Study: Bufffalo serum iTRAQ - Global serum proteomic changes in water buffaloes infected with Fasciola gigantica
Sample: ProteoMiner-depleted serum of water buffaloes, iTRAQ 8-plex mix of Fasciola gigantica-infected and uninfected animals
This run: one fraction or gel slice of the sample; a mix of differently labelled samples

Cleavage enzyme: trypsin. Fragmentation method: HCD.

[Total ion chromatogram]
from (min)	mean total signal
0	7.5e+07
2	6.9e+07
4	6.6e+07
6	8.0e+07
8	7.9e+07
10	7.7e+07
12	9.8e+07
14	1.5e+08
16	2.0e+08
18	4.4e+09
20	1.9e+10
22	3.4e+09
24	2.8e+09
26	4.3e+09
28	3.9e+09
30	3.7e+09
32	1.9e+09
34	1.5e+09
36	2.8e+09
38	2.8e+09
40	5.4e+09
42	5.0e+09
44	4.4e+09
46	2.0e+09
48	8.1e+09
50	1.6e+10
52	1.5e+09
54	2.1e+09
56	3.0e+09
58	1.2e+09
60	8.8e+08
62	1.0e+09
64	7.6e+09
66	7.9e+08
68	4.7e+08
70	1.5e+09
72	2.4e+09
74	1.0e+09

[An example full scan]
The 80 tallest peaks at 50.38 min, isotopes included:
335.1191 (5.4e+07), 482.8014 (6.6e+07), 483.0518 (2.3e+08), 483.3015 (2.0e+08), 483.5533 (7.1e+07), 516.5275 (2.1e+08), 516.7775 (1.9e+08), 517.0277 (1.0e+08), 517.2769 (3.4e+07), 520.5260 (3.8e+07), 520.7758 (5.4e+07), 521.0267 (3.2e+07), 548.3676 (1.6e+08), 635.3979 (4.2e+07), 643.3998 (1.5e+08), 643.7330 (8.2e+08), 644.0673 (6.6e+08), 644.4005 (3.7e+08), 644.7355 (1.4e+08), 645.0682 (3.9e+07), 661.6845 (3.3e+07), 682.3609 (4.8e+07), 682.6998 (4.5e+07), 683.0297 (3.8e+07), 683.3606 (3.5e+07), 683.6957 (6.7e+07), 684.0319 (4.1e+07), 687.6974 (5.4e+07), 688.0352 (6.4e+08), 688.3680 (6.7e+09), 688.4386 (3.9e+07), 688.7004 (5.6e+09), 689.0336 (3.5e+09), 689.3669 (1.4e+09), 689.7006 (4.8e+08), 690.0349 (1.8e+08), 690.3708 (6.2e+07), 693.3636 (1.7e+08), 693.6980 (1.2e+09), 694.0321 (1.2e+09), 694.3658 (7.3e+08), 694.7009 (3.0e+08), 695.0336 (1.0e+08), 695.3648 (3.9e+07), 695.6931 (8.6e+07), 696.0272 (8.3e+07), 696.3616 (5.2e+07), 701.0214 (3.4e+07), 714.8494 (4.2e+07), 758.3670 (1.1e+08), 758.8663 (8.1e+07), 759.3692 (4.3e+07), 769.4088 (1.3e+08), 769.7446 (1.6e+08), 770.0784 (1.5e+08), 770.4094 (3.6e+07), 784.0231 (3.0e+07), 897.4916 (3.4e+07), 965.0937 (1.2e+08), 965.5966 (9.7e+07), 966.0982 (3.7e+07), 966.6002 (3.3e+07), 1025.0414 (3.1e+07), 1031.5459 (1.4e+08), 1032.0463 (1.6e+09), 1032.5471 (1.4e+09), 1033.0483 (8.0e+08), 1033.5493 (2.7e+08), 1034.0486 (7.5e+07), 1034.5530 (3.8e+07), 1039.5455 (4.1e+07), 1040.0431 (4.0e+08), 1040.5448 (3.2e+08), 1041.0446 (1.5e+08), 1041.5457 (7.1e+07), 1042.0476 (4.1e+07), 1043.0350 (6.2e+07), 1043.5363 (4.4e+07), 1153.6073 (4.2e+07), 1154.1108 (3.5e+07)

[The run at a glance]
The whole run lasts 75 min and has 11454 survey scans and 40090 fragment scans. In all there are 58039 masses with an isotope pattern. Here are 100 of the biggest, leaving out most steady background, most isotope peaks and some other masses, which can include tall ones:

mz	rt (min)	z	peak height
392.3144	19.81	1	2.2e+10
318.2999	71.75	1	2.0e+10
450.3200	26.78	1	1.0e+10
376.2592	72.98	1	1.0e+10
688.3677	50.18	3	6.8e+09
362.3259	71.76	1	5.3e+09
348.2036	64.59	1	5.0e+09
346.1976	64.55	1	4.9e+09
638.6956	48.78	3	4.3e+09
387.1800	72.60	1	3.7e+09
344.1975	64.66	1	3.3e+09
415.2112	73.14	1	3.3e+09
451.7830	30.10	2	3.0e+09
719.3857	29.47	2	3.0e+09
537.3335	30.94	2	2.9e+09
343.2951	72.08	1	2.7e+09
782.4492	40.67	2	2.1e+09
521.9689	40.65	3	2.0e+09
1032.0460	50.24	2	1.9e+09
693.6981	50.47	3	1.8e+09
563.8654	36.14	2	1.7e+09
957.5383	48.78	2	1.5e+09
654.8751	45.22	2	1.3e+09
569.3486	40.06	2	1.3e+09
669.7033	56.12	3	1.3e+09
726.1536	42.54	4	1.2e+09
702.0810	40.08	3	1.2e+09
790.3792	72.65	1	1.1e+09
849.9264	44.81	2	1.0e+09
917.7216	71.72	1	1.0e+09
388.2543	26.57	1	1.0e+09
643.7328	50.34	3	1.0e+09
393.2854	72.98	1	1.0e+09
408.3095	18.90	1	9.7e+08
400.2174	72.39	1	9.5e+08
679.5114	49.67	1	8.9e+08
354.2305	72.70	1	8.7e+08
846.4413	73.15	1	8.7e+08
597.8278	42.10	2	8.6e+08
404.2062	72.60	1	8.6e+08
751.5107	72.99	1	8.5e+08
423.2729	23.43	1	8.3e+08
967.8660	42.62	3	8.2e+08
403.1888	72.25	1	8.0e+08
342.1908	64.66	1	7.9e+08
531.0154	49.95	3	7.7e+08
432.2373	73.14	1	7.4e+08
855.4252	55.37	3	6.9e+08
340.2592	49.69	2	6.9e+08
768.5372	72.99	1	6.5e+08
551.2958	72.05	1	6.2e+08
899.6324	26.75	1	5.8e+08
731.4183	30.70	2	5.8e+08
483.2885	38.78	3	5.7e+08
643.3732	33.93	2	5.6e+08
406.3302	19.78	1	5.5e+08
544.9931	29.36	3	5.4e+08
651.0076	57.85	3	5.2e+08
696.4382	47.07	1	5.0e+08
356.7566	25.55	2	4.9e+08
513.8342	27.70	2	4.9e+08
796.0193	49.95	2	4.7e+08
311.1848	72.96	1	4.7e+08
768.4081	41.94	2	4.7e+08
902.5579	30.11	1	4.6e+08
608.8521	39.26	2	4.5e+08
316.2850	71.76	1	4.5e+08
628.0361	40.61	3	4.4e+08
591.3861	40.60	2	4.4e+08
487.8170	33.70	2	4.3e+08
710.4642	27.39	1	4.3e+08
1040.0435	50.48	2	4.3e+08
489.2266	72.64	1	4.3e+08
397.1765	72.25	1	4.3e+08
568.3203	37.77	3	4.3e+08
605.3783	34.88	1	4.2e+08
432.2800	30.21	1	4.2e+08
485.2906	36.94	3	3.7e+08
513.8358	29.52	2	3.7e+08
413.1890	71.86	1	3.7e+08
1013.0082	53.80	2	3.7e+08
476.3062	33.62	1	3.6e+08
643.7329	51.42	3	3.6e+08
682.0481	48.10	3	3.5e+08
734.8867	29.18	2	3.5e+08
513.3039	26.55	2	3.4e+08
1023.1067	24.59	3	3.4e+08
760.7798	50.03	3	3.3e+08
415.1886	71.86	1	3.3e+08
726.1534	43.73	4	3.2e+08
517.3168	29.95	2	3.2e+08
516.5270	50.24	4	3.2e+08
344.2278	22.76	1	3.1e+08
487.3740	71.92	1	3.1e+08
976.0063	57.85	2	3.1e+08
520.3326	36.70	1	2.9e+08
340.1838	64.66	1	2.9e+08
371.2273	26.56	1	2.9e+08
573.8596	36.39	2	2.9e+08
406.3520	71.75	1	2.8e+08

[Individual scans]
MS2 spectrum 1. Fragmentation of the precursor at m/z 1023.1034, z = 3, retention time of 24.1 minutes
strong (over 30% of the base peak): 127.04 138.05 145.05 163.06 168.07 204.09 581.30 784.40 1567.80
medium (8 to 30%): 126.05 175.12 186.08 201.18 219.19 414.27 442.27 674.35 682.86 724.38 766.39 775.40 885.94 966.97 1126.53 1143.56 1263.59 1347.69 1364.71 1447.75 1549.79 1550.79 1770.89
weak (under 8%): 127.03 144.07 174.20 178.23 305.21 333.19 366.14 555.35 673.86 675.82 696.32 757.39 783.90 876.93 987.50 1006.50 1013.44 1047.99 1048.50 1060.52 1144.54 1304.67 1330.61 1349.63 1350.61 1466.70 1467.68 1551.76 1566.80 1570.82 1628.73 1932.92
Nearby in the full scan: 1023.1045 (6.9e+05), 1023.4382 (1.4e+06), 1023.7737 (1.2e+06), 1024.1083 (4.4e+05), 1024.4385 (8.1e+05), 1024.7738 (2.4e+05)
Candidate: [+304.2054]-HLN[+1702.5813]DTFSAR
Confidence: 0.90
Protein: Ig mu chain C region (A0A3Q1M032, Bos taurus)
What each peak is: 784.40 is Y1^2; 1567.80 is Y1; 138.05 is ox HexNAc fragment; 204.09 is ox HexNAc; 168.07 is ox HexNAc-2H2O; 581.30 is y5; 186.08 is ox HexNAc-H2O; 885.94 is Y2^2; 442.27 is b1; 682.86 is Y0^2; 1364.71 is Y0; 966.97 is Y3^2; 175.12 is y1; 414.27 is a1; 1770.89 is Y2; 366.14 is ox HexHexNAc; 555.35 is b2; 144.07 is ox HexNAc fragment; 1932.92 is Y3; 305.21 is cleaved tag; 696.32 is y6; 1047.99 is Y4^2; 333.19 is y3

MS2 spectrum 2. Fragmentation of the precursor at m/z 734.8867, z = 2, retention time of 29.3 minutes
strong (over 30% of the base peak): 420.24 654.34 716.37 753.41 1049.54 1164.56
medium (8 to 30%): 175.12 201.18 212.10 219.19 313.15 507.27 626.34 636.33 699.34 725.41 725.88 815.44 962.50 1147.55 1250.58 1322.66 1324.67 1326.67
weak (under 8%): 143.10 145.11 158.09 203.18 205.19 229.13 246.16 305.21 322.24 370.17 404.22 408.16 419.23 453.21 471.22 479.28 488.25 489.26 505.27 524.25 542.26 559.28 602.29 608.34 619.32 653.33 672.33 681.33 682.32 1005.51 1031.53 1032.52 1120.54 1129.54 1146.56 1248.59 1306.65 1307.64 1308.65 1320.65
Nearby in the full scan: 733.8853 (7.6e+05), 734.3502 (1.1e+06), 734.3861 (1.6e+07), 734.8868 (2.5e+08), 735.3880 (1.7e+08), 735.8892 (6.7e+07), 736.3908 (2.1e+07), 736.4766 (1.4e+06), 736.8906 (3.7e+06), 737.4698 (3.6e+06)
Candidate: [+304.2054]-DSFVPNTGTAR
Confidence: 0.99
Protein: Complement C5 (C5, F1MY85, Bos taurus)
What each peak is: 1049.54 is y10; 716.37 is y7; 420.24 is b1; 654.34 is b3; 753.41 is b4; 175.12 is y1; 699.34 is y7-NH3; 626.34 is a3; 815.44 is y8; 962.50 is y9; 507.27 is b2; 636.33 is b3-H2O; 725.41 is a4; 313.15 is int PNT; 212.10 is int PN; 725.88 is parent-H2O^2; 602.29 is y6-NH3; 404.22 is y4; 505.27 is y5; 489.26 is b2-H2O; 1031.53 is y10-H2O; 158.09 is y1-NH3; 229.13 is y2-NH3; 479.28 is a2; 246.16 is y2; 471.22 is int PNTGT; 619.32 is y6; 1032.52 is y10-NH3; 542.26 is int PNTGTA; 488.25 is y5-NH3; 370.17 is int PNTG

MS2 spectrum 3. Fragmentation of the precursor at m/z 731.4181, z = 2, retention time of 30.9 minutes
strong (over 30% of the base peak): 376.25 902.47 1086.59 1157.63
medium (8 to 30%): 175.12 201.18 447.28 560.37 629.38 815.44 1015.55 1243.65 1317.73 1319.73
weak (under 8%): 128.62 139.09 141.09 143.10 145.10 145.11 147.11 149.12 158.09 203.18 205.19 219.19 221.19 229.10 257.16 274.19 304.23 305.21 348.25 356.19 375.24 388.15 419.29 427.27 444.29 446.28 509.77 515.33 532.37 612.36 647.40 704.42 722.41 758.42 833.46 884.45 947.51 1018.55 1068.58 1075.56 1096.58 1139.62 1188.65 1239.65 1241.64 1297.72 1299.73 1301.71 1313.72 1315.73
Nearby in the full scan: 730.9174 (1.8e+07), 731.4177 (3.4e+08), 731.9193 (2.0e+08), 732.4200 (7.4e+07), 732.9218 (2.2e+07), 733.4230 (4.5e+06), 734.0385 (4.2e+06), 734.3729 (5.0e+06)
Candidate: [+304.2054]-AAISGENAGLVR
Confidence: 0.99
Protein: Inter-alpha-trypsin inhibitor heavy chain H1 (ITIH1, Q0VCM5, Bos taurus)
What each peak is: 1086.59 is y11; 376.25 is b1; 902.47 is y9; 447.28 is b2; 1015.55 is y10; 175.12 is y1; 629.38 is y6; 560.37 is b3; 815.44 is y8; 1075.56 is b9; 419.29 is a2; 305.21 is cleaved tag; 348.25 is a1; 833.46 is b6; 257.16 is y2-NH3; 532.37 is a3; 515.33 is y5; 444.29 is y4; 1188.65 is b10; 947.51 is b7; 158.09 is y1-NH3; 647.40 is b4; 388.15 is int SGEN; 274.19 is y2; 884.45 is y9-H2O; 1018.55 is b8; 758.42 is y7; 704.42 is b5; 427.27 is y4-NH3; 722.41 is parent-H2O^2; 1068.58 is y11-H2O; 356.19 is int NAGL

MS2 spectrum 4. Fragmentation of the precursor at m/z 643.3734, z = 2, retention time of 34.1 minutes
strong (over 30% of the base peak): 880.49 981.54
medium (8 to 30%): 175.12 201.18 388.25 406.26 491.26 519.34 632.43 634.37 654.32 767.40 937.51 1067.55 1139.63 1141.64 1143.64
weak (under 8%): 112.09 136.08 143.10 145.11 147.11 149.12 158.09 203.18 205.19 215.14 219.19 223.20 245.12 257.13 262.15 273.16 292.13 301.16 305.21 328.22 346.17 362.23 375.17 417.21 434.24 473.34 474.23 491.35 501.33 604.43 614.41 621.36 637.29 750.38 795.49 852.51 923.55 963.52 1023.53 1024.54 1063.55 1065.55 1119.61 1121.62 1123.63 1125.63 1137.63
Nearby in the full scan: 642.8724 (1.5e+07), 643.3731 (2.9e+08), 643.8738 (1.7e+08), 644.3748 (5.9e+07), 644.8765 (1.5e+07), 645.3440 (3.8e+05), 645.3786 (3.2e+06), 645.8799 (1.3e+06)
Candidate: [+304.2054]-TLIYGATSR
Confidence: 0.99
Protein: a variant or close relative of Ig-like domain-containing protein (A6H7J7, Bos taurus)
What each peak is: 880.49 is y8; 654.32 is y6; 767.40 is y7; 634.37 is parent-H2O^2; 519.34 is b2; 406.26 is b1; 632.43 is b3; 175.12 is y1; 491.26 is y5; 501.33 is b2-H2O; 346.17 is y3-NH3; 852.51 is b5; 637.29 is y6-NH3; 245.12 is y2-NH3; 923.55 is b6; 491.35 is a2; 795.49 is b4; 158.09 is y1-NH3; 136.08 is imm(Y); 604.43 is a3; 474.23 is y5-NH3; 262.15 is y2; 434.24 is y4; 614.41 is b3-H2O; 112.09 is imm(R-NH3); 292.13 is int YGA; 417.21 is y4-NH3; 750.38 is y7-NH3

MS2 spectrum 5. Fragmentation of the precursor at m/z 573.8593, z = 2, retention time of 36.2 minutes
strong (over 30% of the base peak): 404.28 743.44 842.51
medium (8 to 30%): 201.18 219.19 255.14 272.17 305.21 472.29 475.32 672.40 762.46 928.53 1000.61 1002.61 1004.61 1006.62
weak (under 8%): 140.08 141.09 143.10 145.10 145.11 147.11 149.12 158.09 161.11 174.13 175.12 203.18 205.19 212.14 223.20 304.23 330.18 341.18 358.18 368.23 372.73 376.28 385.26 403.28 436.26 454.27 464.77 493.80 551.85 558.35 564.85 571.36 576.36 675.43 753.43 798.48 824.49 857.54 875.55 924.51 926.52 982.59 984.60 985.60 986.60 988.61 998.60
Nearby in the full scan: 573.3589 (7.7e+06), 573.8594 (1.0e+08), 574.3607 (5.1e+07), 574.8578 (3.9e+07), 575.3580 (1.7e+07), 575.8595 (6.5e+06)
Candidate: [+304.2054]-VATVSLPR
Confidence: 0.99
Protein: Trypsin (P00761, Sus scrofa), a common contaminant
What each peak is: 743.44 is y7; 404.28 is b1; 255.14 is y2-NH3; 672.40 is y6; 272.17 is y2; 472.29 is y4; 762.46 is b5; 475.32 is b2; 305.21 is cleaved tag; 376.28 is a1; 175.12 is y1; 571.36 is y5; 576.36 is b3; 675.43 is b4; 857.54 is b6-H2O; 564.85 is parent-H2O^2; 558.35 is b3-H2O; 385.26 is y3; 875.55 is b6; 368.23 is y3-NH3; 158.09 is y1-NH3

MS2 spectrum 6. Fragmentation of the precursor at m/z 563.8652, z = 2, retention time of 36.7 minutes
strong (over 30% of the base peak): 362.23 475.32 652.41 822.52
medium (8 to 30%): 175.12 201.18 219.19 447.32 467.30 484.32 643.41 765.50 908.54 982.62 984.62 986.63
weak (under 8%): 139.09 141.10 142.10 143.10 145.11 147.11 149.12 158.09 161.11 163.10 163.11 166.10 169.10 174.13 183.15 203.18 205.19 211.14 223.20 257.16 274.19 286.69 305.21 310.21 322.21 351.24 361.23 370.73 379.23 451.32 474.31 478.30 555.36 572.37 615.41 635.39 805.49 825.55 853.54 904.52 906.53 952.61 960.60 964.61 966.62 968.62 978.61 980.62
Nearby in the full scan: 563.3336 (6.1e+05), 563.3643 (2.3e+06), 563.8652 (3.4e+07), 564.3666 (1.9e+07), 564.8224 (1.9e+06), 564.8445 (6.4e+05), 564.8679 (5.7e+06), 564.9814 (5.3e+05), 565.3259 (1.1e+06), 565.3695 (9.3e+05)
Candidate: [+304.2054]-GLPAPIVR
Confidence: 0.99
Protein: Ig-like domain-containing protein (A0A3Q1M3L6, Bos taurus)
What each peak is: 652.41 is y6; 362.23 is b1; 475.32 is b2; 175.12 is y1; 643.41 is b4; 447.32 is a2; 467.30 is y4-NH3; 765.50 is y7; 484.32 is y4; 853.54 is b6; 257.16 is y2-NH3; 635.39 is y6-NH3; 211.14 is int LP; 379.23 is int LPAP; 183.15 is int LP-CO; 952.61 is b7; 310.21 is int PIV; 141.10 is int PA-CO; 305.21 is cleaved tag; 825.55 is a6; 555.36 is y5; 615.41 is a4; 478.30 is int PAPIV; 274.19 is y2; 158.09 is y1-NH3; 169.10 is int PA; 572.37 is b3

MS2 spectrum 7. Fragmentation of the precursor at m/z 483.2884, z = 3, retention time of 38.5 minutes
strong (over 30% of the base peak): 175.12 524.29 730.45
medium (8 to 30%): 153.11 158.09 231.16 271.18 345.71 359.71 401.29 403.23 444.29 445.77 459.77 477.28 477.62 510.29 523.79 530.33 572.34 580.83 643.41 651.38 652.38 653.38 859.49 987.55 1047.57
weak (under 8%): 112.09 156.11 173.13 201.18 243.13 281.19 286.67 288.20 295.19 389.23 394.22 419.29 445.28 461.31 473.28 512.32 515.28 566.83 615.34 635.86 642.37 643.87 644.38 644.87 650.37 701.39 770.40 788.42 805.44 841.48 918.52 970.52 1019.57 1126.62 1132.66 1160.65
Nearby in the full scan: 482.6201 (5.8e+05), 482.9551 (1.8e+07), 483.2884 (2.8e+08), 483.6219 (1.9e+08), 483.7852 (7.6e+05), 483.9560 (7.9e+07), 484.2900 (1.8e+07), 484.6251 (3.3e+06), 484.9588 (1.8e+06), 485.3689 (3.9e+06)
Candidate: [+304.2054]-RQESLELIR
Confidence: 0.99
Protein: Complement C3 (C3, Q2UVX4, Bos taurus)
What each peak is: 524.29 is b6^2; 175.12 is y1; 730.45 is y6; 530.33 is y4; 580.83 is b7^2; 1047.57 is b6; 401.29 is y3; 459.77 is b5^2; 403.23 is b4^2; 231.16 is b1^2; 643.41 is y5; 359.71 is b3^2; 572.34 is b2-NH3; 859.49 is y7; 987.55 is y8; 158.09 is y1-NH3; 477.62 is parent-NH3^3; 271.18 is y2-NH3; 477.28 is parent-H2O^3; 288.20 is y2; 788.42 is b4-NH3; 1160.65 is b7; 970.52 is y8-NH3; 243.13 is int LE; 701.39 is b3-NH3; 1019.57 is a6; 461.31 is b1; 112.09 is imm(R-NH3); 918.52 is b5; 512.32 is y4-H2O; 805.44 is b4; 286.67 is b2-NH3^2; 841.48 is y7-H2O; 515.28 is b6-H2O^2; 1132.66 is a7; 295.19 is b2^2; 394.22 is b4-H2O^2

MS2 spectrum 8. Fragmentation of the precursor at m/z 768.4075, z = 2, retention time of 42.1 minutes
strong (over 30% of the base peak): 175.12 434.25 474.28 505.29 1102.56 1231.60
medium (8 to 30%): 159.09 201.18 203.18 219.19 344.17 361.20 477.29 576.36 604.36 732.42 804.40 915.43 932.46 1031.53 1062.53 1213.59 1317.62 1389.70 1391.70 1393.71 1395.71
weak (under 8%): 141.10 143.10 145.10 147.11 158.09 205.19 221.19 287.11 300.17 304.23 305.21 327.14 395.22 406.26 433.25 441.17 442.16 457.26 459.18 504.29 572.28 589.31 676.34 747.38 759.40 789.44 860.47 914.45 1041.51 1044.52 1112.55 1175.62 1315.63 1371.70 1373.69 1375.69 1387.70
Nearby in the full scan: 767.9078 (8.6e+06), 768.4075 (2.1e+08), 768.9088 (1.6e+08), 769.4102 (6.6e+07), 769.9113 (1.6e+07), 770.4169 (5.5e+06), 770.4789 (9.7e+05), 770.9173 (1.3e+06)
Candidate: [+304.2054]-EAVQGASDLWR
Confidence: 0.99
Protein: Serum amyloid A-4 protein (SAA4, Q32L76, Bos taurus)
What each peak is: 474.28 is y3; 434.25 is b1; 1102.56 is y10; 505.29 is b2; 175.12 is y1; 804.40 is y7; 1062.53 is b8; 1031.53 is y9; 932.46 is y8; 604.36 is b3; 159.09 is imm(W); 915.43 is y8-NH3; 344.17 is y2-NH3; 732.42 is b4; 361.20 is y2; 576.36 is a3; 477.29 is a2; 789.44 is b5; 1175.62 is b9; 406.26 is a1; 914.45 is y8-H2O; 860.47 is b6; 158.09 is y1-NH3; 676.34 is y5; 589.31 is y4; 747.38 is y6; 759.40 is parent-H2O^2; 572.28 is y4-NH3; 457.26 is y3-NH3; 300.17 is int LW; 1044.52 is b8-H2O

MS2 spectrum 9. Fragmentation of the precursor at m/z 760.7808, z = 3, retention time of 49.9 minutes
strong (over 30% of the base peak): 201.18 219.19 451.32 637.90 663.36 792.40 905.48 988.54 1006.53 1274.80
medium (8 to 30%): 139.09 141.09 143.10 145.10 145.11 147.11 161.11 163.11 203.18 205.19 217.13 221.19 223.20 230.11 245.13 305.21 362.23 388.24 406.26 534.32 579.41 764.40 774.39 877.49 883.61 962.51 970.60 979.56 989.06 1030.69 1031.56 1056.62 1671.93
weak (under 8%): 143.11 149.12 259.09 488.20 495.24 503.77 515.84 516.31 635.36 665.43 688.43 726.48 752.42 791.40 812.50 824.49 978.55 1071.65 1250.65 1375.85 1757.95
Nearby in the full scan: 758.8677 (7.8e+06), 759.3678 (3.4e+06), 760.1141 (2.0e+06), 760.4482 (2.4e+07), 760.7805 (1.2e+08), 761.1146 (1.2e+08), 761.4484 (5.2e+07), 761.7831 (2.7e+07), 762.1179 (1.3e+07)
Candidate: [+304.2054]-TQEELTPFFK[+304.2054]K[+304.2054]
Confidence: 0.99
Protein: Apolipoprotein A-II (APOA2, P81644, Bos taurus)
What each peak is: 792.40 is b4; 451.32 is y1; 905.48 is b5; 663.36 is b3; 1274.80 is y5; 1006.53 is b6; 637.90 is y5^2; 534.32 is b2; 406.26 is b1; 305.21 is cleaved tag; 217.13 is int PF-CO; 764.40 is a4; 1030.69 is y3; 883.61 is y2; 245.13 is int PF; 877.49 is a5; 774.39 is b4-H2O; 824.49 is int PFFK[+304.2054]; 688.43 is y6^2; 1375.85 is y6; 1250.65 is b8; 259.09 is int EE; 516.31 is b2-H2O; 515.84 is y3^2; 635.36 is a3

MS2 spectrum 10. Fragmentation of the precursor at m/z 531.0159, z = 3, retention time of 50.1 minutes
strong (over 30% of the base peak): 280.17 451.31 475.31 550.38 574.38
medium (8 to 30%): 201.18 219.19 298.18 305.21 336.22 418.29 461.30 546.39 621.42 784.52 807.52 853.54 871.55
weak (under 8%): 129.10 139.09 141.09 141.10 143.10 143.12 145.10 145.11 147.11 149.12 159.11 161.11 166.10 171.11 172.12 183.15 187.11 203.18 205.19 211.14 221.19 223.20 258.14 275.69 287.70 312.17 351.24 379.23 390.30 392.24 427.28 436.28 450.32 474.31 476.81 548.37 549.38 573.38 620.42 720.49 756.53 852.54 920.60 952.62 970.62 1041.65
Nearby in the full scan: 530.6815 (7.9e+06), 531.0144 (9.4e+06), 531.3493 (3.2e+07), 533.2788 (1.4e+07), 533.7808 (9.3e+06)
Candidate: [+304.2054]-IGVPLSVAVK[+304.2054]
Confidence: 0.99
Protein: Complement C4 (C4, P01030, Bos taurus)
What each peak is: 574.38 is b3; 451.31 is y1; 475.31 is b2; 550.38 is y2; 280.17 is int PLS-H2O; 621.42 is y3; 853.54 is b6-H2O; 418.29 is b1; 546.39 is a3; 871.55 is b6; 298.18 is int PLS; 807.52 is y5; 784.52 is b5; 305.21 is cleaved tag; 183.15 is int PL-CO; 211.14 is int PL; 720.49 is y4; 143.12 is int VA-CO; 171.11 is int VA; 1041.65 is b8; 187.11 is int SV; 275.69 is y2^2; 390.30 is a1; 970.62 is b7; 258.14 is int SVA; 952.62 is b7-H2O; 756.53 is a5; 920.60 is y6

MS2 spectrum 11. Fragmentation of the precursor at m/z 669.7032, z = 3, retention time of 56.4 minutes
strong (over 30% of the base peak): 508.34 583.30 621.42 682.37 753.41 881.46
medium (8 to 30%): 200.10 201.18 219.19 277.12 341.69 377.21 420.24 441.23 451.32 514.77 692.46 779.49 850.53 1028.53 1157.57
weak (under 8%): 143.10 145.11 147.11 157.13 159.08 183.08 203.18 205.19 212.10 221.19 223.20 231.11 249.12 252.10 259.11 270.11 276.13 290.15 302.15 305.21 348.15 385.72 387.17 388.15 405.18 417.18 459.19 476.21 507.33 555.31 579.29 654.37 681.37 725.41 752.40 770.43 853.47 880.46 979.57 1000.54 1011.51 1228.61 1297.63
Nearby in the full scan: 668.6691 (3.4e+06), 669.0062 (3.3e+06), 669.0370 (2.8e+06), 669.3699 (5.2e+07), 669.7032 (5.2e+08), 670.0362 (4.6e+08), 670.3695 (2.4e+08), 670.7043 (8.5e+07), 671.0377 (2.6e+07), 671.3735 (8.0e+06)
Candidate: [+304.2054]-DYVAQFEASALGK[+304.2054]
Confidence: 0.99
Protein: Apolipoprotein A-I (APOA1, P15497, Bos taurus)
What each peak is: 881.46 is b5; 508.34 is y2; 682.37 is b3; 753.41 is b4; 621.42 is y3; 583.30 is b2; 277.12 is int FE; 1028.53 is b6; 420.24 is b1; 451.32 is y1; 779.49 is y5; 200.10 is int AQ; 692.46 is y4; 850.53 is y6; 1157.57 is b7; 654.37 is a3; 853.47 is a5; 249.12 is int FE-CO; 348.15 is int FEA; 305.21 is cleaved tag; 555.31 is a2; 1297.63 is b9-H2O; 405.18 is int QFE; 259.11 is int FE-H2O; 979.57 is y7; 1000.54 is a6; 1228.61 is b8; 159.08 is int AS; 276.13 is int QF; 476.21 is int AQFE; 1011.51 is b6-NH3; 387.17 is int QFE-H2O; 725.41 is a4

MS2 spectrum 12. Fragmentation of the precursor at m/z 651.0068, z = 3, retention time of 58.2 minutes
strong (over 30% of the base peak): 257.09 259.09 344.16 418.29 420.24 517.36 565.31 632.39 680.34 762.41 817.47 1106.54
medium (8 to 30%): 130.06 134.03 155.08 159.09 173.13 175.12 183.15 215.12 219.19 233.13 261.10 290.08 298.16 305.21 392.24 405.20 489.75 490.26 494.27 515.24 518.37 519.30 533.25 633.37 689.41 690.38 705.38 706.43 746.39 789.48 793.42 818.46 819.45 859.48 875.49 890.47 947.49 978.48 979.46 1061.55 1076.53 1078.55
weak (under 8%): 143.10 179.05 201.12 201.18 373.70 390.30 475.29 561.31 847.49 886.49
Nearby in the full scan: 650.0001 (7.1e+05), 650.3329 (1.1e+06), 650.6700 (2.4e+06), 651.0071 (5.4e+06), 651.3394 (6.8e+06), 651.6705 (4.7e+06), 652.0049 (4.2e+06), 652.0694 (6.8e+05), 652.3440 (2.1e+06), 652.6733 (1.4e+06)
Candidate: [+304.2054]-DVWGIEGPIDAAFTR
Confidence: 0.90
Protein: Vitronectin (VTN, Q3ZBS7, Bos taurus)
What each peak is: 762.41 is b4; 680.34 is y6; 565.31 is y5; 420.24 is b1; 519.30 is b2; 947.49 is y9; 392.24 is a1; 175.12 is y1; 890.47 is y8; 875.49 is b5; 793.42 is y7; 1076.53 is y10; 705.38 is b3; 1061.55 is b7; 159.09 is imm(W); 494.27 is y4

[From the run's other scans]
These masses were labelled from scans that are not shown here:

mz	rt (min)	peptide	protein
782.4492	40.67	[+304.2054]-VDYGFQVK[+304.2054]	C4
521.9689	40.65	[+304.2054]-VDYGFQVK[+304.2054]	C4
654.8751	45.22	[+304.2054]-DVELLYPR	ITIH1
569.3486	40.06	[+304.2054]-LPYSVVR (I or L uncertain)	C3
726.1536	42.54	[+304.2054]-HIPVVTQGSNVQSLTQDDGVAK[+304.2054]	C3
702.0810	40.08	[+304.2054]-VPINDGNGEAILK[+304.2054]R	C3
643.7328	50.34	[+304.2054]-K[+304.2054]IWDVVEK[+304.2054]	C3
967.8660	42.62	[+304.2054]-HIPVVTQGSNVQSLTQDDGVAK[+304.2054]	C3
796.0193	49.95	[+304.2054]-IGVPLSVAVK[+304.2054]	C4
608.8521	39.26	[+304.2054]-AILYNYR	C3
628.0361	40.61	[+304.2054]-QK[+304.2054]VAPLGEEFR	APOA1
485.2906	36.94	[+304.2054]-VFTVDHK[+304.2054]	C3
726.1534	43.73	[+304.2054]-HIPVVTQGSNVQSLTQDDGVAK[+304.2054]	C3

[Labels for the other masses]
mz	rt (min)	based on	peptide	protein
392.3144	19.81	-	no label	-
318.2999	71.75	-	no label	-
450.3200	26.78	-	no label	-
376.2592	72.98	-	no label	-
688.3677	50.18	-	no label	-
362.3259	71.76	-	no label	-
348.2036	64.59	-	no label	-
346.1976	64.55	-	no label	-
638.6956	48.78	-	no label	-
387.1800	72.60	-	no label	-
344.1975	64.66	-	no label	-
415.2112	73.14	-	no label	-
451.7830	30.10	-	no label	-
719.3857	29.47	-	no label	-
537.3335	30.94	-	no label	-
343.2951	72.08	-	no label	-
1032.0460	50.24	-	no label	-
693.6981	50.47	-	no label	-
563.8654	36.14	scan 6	[+304.2054]-GLPAPIVR	Ig-like domain-containing protein (A0A3Q1M3L6)
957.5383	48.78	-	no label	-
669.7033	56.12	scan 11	[+304.2054]-DYVAQFEASALGK[+304.2054]	APOA1
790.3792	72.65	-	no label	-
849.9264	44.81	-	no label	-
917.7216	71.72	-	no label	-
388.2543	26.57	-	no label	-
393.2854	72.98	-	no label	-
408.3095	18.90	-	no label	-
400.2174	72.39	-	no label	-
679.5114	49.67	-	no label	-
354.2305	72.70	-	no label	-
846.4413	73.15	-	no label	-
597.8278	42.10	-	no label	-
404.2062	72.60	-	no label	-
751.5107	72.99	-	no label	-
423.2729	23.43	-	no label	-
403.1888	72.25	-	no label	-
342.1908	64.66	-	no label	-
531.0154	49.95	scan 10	[+304.2054]-IGVPLSVAVK[+304.2054]	C4
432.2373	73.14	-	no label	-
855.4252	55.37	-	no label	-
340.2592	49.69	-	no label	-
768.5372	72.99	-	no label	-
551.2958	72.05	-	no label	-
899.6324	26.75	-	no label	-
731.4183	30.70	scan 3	[+304.2054]-AAISGENAGLVR	ITIH1
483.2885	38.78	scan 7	[+304.2054]-RQESLELIR	C3
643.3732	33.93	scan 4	[+304.2054]-TLIYGATSR	a variant or close relative of Ig-like domain-containing protein (A6H7J7)
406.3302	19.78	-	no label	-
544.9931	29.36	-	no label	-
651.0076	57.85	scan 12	[+304.2054]-DVWGIEGPIDAAFTR	VTN
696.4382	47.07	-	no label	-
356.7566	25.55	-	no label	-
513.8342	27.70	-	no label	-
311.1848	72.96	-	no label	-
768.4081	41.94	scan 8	[+304.2054]-EAVQGASDLWR	SAA4
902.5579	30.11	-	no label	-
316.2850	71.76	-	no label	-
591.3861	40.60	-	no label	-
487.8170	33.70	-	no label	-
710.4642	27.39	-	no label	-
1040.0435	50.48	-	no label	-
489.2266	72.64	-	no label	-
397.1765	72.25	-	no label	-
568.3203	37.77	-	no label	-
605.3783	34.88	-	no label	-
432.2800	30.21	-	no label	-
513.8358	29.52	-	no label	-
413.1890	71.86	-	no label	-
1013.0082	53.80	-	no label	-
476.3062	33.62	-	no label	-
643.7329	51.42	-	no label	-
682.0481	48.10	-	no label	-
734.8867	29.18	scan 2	[+304.2054]-DSFVPNTGTAR	Complement C5 (F1MY85)
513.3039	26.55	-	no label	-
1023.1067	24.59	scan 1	[+304.2054]-HLN[+1702.5813]DTFSAR	Ig mu chain C region (A0A3Q1M032)
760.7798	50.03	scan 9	[+304.2054]-TQEELTPFFK[+304.2054]K[+304.2054]	APOA2
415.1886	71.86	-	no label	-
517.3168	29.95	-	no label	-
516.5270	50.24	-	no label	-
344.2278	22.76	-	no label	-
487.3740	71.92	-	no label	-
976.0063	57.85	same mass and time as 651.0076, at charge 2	[+304.2054]-DVWGIEGPIDAAFTR	VTN
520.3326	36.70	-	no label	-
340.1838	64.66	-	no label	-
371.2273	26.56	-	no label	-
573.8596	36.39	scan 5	[+304.2054]-VATVSLPR	Trypsin (P00761) of Sus scrofa, a contaminant
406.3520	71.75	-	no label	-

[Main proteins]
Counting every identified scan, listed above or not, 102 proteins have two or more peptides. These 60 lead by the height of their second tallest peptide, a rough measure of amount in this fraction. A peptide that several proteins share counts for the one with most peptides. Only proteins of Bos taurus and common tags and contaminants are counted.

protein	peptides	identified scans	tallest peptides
Complement C3 (C3, Q2UVX4, Bos taurus)	59	806	2.9e+09 1.3e+09 1.2e+09
Complement C4 (C4, P01030, Bos taurus)	46	310	2.1e+09 7.7e+08 1.8e+08
Inter-alpha-trypsin inhibitor heavy chain H1 (ITIH1, Q0VCM5, Bos taurus)	9	164	1.3e+09 5.8e+08 2.2e+08
Apolipoprotein A-I (APOA1, P15497, Bos taurus)	16	225	1.3e+09 4.4e+08 2.2e+08
Serum amyloid A-4 protein (SAA4, Q32L76, Bos taurus)	2	34	4.7e+08 9.4e+07
Ig-like domain-containing protein (A6H7J7, Bos taurus)	18	103	5.6e+08 8.2e+07 2.3e+07
Ig mu chain C region (A0A3Q1M032, Bos taurus)	20	332	3.4e+08 7.4e+07 3.3e+07
ferroxidase (CP, A0A3Q1NJB1, Bos taurus)	5	24	8.6e+07 6.7e+07 1.0e+07
Complement C5 (C5, F1MY85, Bos taurus)	15	63	3.5e+08 6.6e+07 4.9e+07
Ig-like domain-containing protein (A0A3Q1M3L6, Bos taurus)	3	28	1.7e+09 6.4e+07 4.0e+06
Alpha-2-macroglobulin (A2M, Q7SIH1, Bos taurus)	7	55	1.6e+08 5.3e+07 3.9e+07
Fibronectin (FN1, P07589, Bos taurus)	14	40	8.5e+07 5.2e+07 5.1e+07
Actin, cytoplasmic 2 (ACTG1, P63258, Bos taurus) (or a close relative)	4	30	1.8e+08 5.0e+07 2.6e+07
Keratin, type II cytoskeletal 6A (KRT6A, P02538, Homo sapiens), a common contaminant	4	14	5.7e+07 4.8e+07 2.0e+06
Ovarian and testicular apolipoprotein N (ApoN, Q68RU0, Bos taurus)	2	8	7.9e+07 4.6e+07
Thrombospondin-1 (THBS1, Q28178, Bos taurus)	13	31	4.1e+07 3.3e+07 2.1e+07
Inter-alpha-trypsin inhibitor heavy chain H3 (ITIH3, P56652, Bos taurus)	5	25	1.5e+08 2.7e+07 4.3e+06
Vitamin D-binding protein (GC, Q3MHN5, Bos taurus)	6	17	2.8e+07 2.7e+07 2.4e+06
Vitamin K-dependent protein S (PROS1, P07224, Bos taurus)	8	42	4.7e+07 2.5e+07 8.9e+06
Prothrombin (F2, P00735, Bos taurus)	17	116	2.6e+07 2.3e+07 9.9e+06
Complement C3 (LOC528040, E1B805, Bos taurus)	9	36	2.5e+07 2.0e+07 1.7e+07
Keratin, type I cytoskeletal 9 (KRT9, P35527, Homo sapiens), a common contaminant	8	23	3.5e+07 2.0e+07 1.4e+07
Albumin (ALB, P02769, Bos taurus)	6	19	3.4e+07 2.0e+07 2.9e+06
Serpin family D member 1 (SERPIND1, F6R4P6, Bos taurus)	4	14	1.6e+08 1.8e+07 1.6e+06
Coagulation factor V (F5, Q28107, Bos taurus)	12	48	5.0e+07 1.5e+07 1.4e+07
Apolipoprotein B (APOB, E1BNR0, Bos taurus)	10	29	1.9e+07 1.5e+07 1.2e+07
Gelsolin (GSN, F1N1I6, Bos taurus)	4	15	8.4e+07 1.5e+07 7.4e+06
Ig-like domain-containing protein (A0AAA9SHI3, Bos taurus)	18	88	2.4e+07 1.3e+07 9.6e+06
Hemoglobin subunit alpha (HBA, P01966, Bos taurus)	2	7	2.1e+07 1.3e+07
Fibrinogen alpha chain (FGA, P02672, Bos taurus)	4	13	1.9e+07 1.2e+07 4.6e+06
Keratin, type I cytoskeletal 16 (KRT16, P08779, Homo sapiens), a common contaminant	5	22	2.2e+07 1.1e+07 1.0e+07
Coagulation factor XIII B chain (F13B, Q2TBQ1, Bos taurus)	2	5	3.7e+07 1.1e+07
Clusterin (CLU, P17697, Bos taurus)	3	11	2.1e+07 1.0e+07 3.8e+06
Trypsin (P00761, Sus scrofa), a common contaminant	2	15	2.9e+08 9.3e+06
Keratin, type II cytoskeletal 1 (KRT1, P04264, Homo sapiens), a common contaminant	9	56	1.5e+08 6.6e+06 4.6e+06
Alpha-1-antiproteinase (SERPINA1, P34955, Bos taurus)	3	11	8.4e+06 6.6e+06 1.9e+06
Serpin A3-1 (SERPINA3-1, Q9TTE1, Bos taurus) (or a close relative)	3	14	5.1e+07 6.4e+06 3.6e+06
Haptoglobin (HP, Q2TBU0, Bos taurus)	3	6	6.9e+07 5.9e+06 2.4e+06
C1QC protein (C1QC, Q1RMH5, Bos taurus)	4	20	1.6e+07 5.8e+06 2.3e+06
Inter-alpha-trypsin inhibitor heavy chain 2 (ITIH2, A0AAA9RW75, Bos taurus)	7	111	1.1e+08 5.5e+06 2.6e+06
Apolipoprotein C-III (APOC3, P19035, Bos taurus)	4	20	8.2e+06 5.2e+06 3.3e+06
Complement component C6 (C6, Q29RU4, Bos taurus)	5	12	5.7e+07 5.2e+06 1.1e+06
Thrombospondin-2 (THBS2, Q95116, Bos taurus)	2	6	7.7e+06 5.1e+06
Complement factor H (CFH, Q28085, Bos taurus)	9	24	9.4e+06 4.9e+06 0
Fibrinogen gamma-B chain (FGG, P12799, Bos taurus)	3	6	1.8e+07 4.6e+06 6.8e+05
Coagulation factor IX (F9, P00741, Bos taurus)	2	16	2.4e+07 4.4e+06
Ig-like domain-containing protein (A5D7Q2, Bos taurus)	6	14	5.6e+06 4.3e+06 2.8e+06
Complement C1q subcomponent subunit A (C1QA, Q5E9E3, Bos taurus)	2	6	1.2e+07 4.1e+06
Mannose-binding protein C (MBL, O02659, Bos taurus)	2	3	8.4e+06 4.0e+06
Complement factor B (CFB, P81187, Bos taurus)	2	5	2.3e+07 3.9e+06
Thrombospondin-4 (THBS4, Q3SWW8, Bos taurus)	3	10	5.1e+07 3.8e+06 0
Complement component 8, alpha polypeptide (C8A, Q2KIH5, Bos taurus)	3	5	6.0e+06 3.5e+06 3.4e+06
Apolipoprotein A-IV (APOA4, Q32PJ2, Bos taurus)	2	11	2.0e+07 3.3e+06
Complement C1s subcomponent (C1S, Q0VCX1, Bos taurus)	3	9	1.4e+08 3.2e+06 0
Thiol proteinase inhibitor (KNG1, A0A140T8C8, Bos taurus)	4	11	8.5e+06 2.8e+06 0
Antithrombin-III (SERPINC1, P41361, Bos taurus)	4	15	5.0e+06 2.6e+06 1.4e+06
Serotransferrin (TF, Q29443, Bos taurus)	5	13	6.0e+06 2.5e+06 8.2e+05
Complement component C9 (C9, Q3MHN2, Bos taurus)	3	11	1.5e+07 2.5e+06 0
SERPINA10 protein (SERPINA10, A5PJ69, Bos taurus)	2	6	3.2e+07 2.5e+06
Apolipoprotein A-II (APOA2, P81644, Bos taurus)	3	18	3.3e+08 2.4e+06 2.0e+06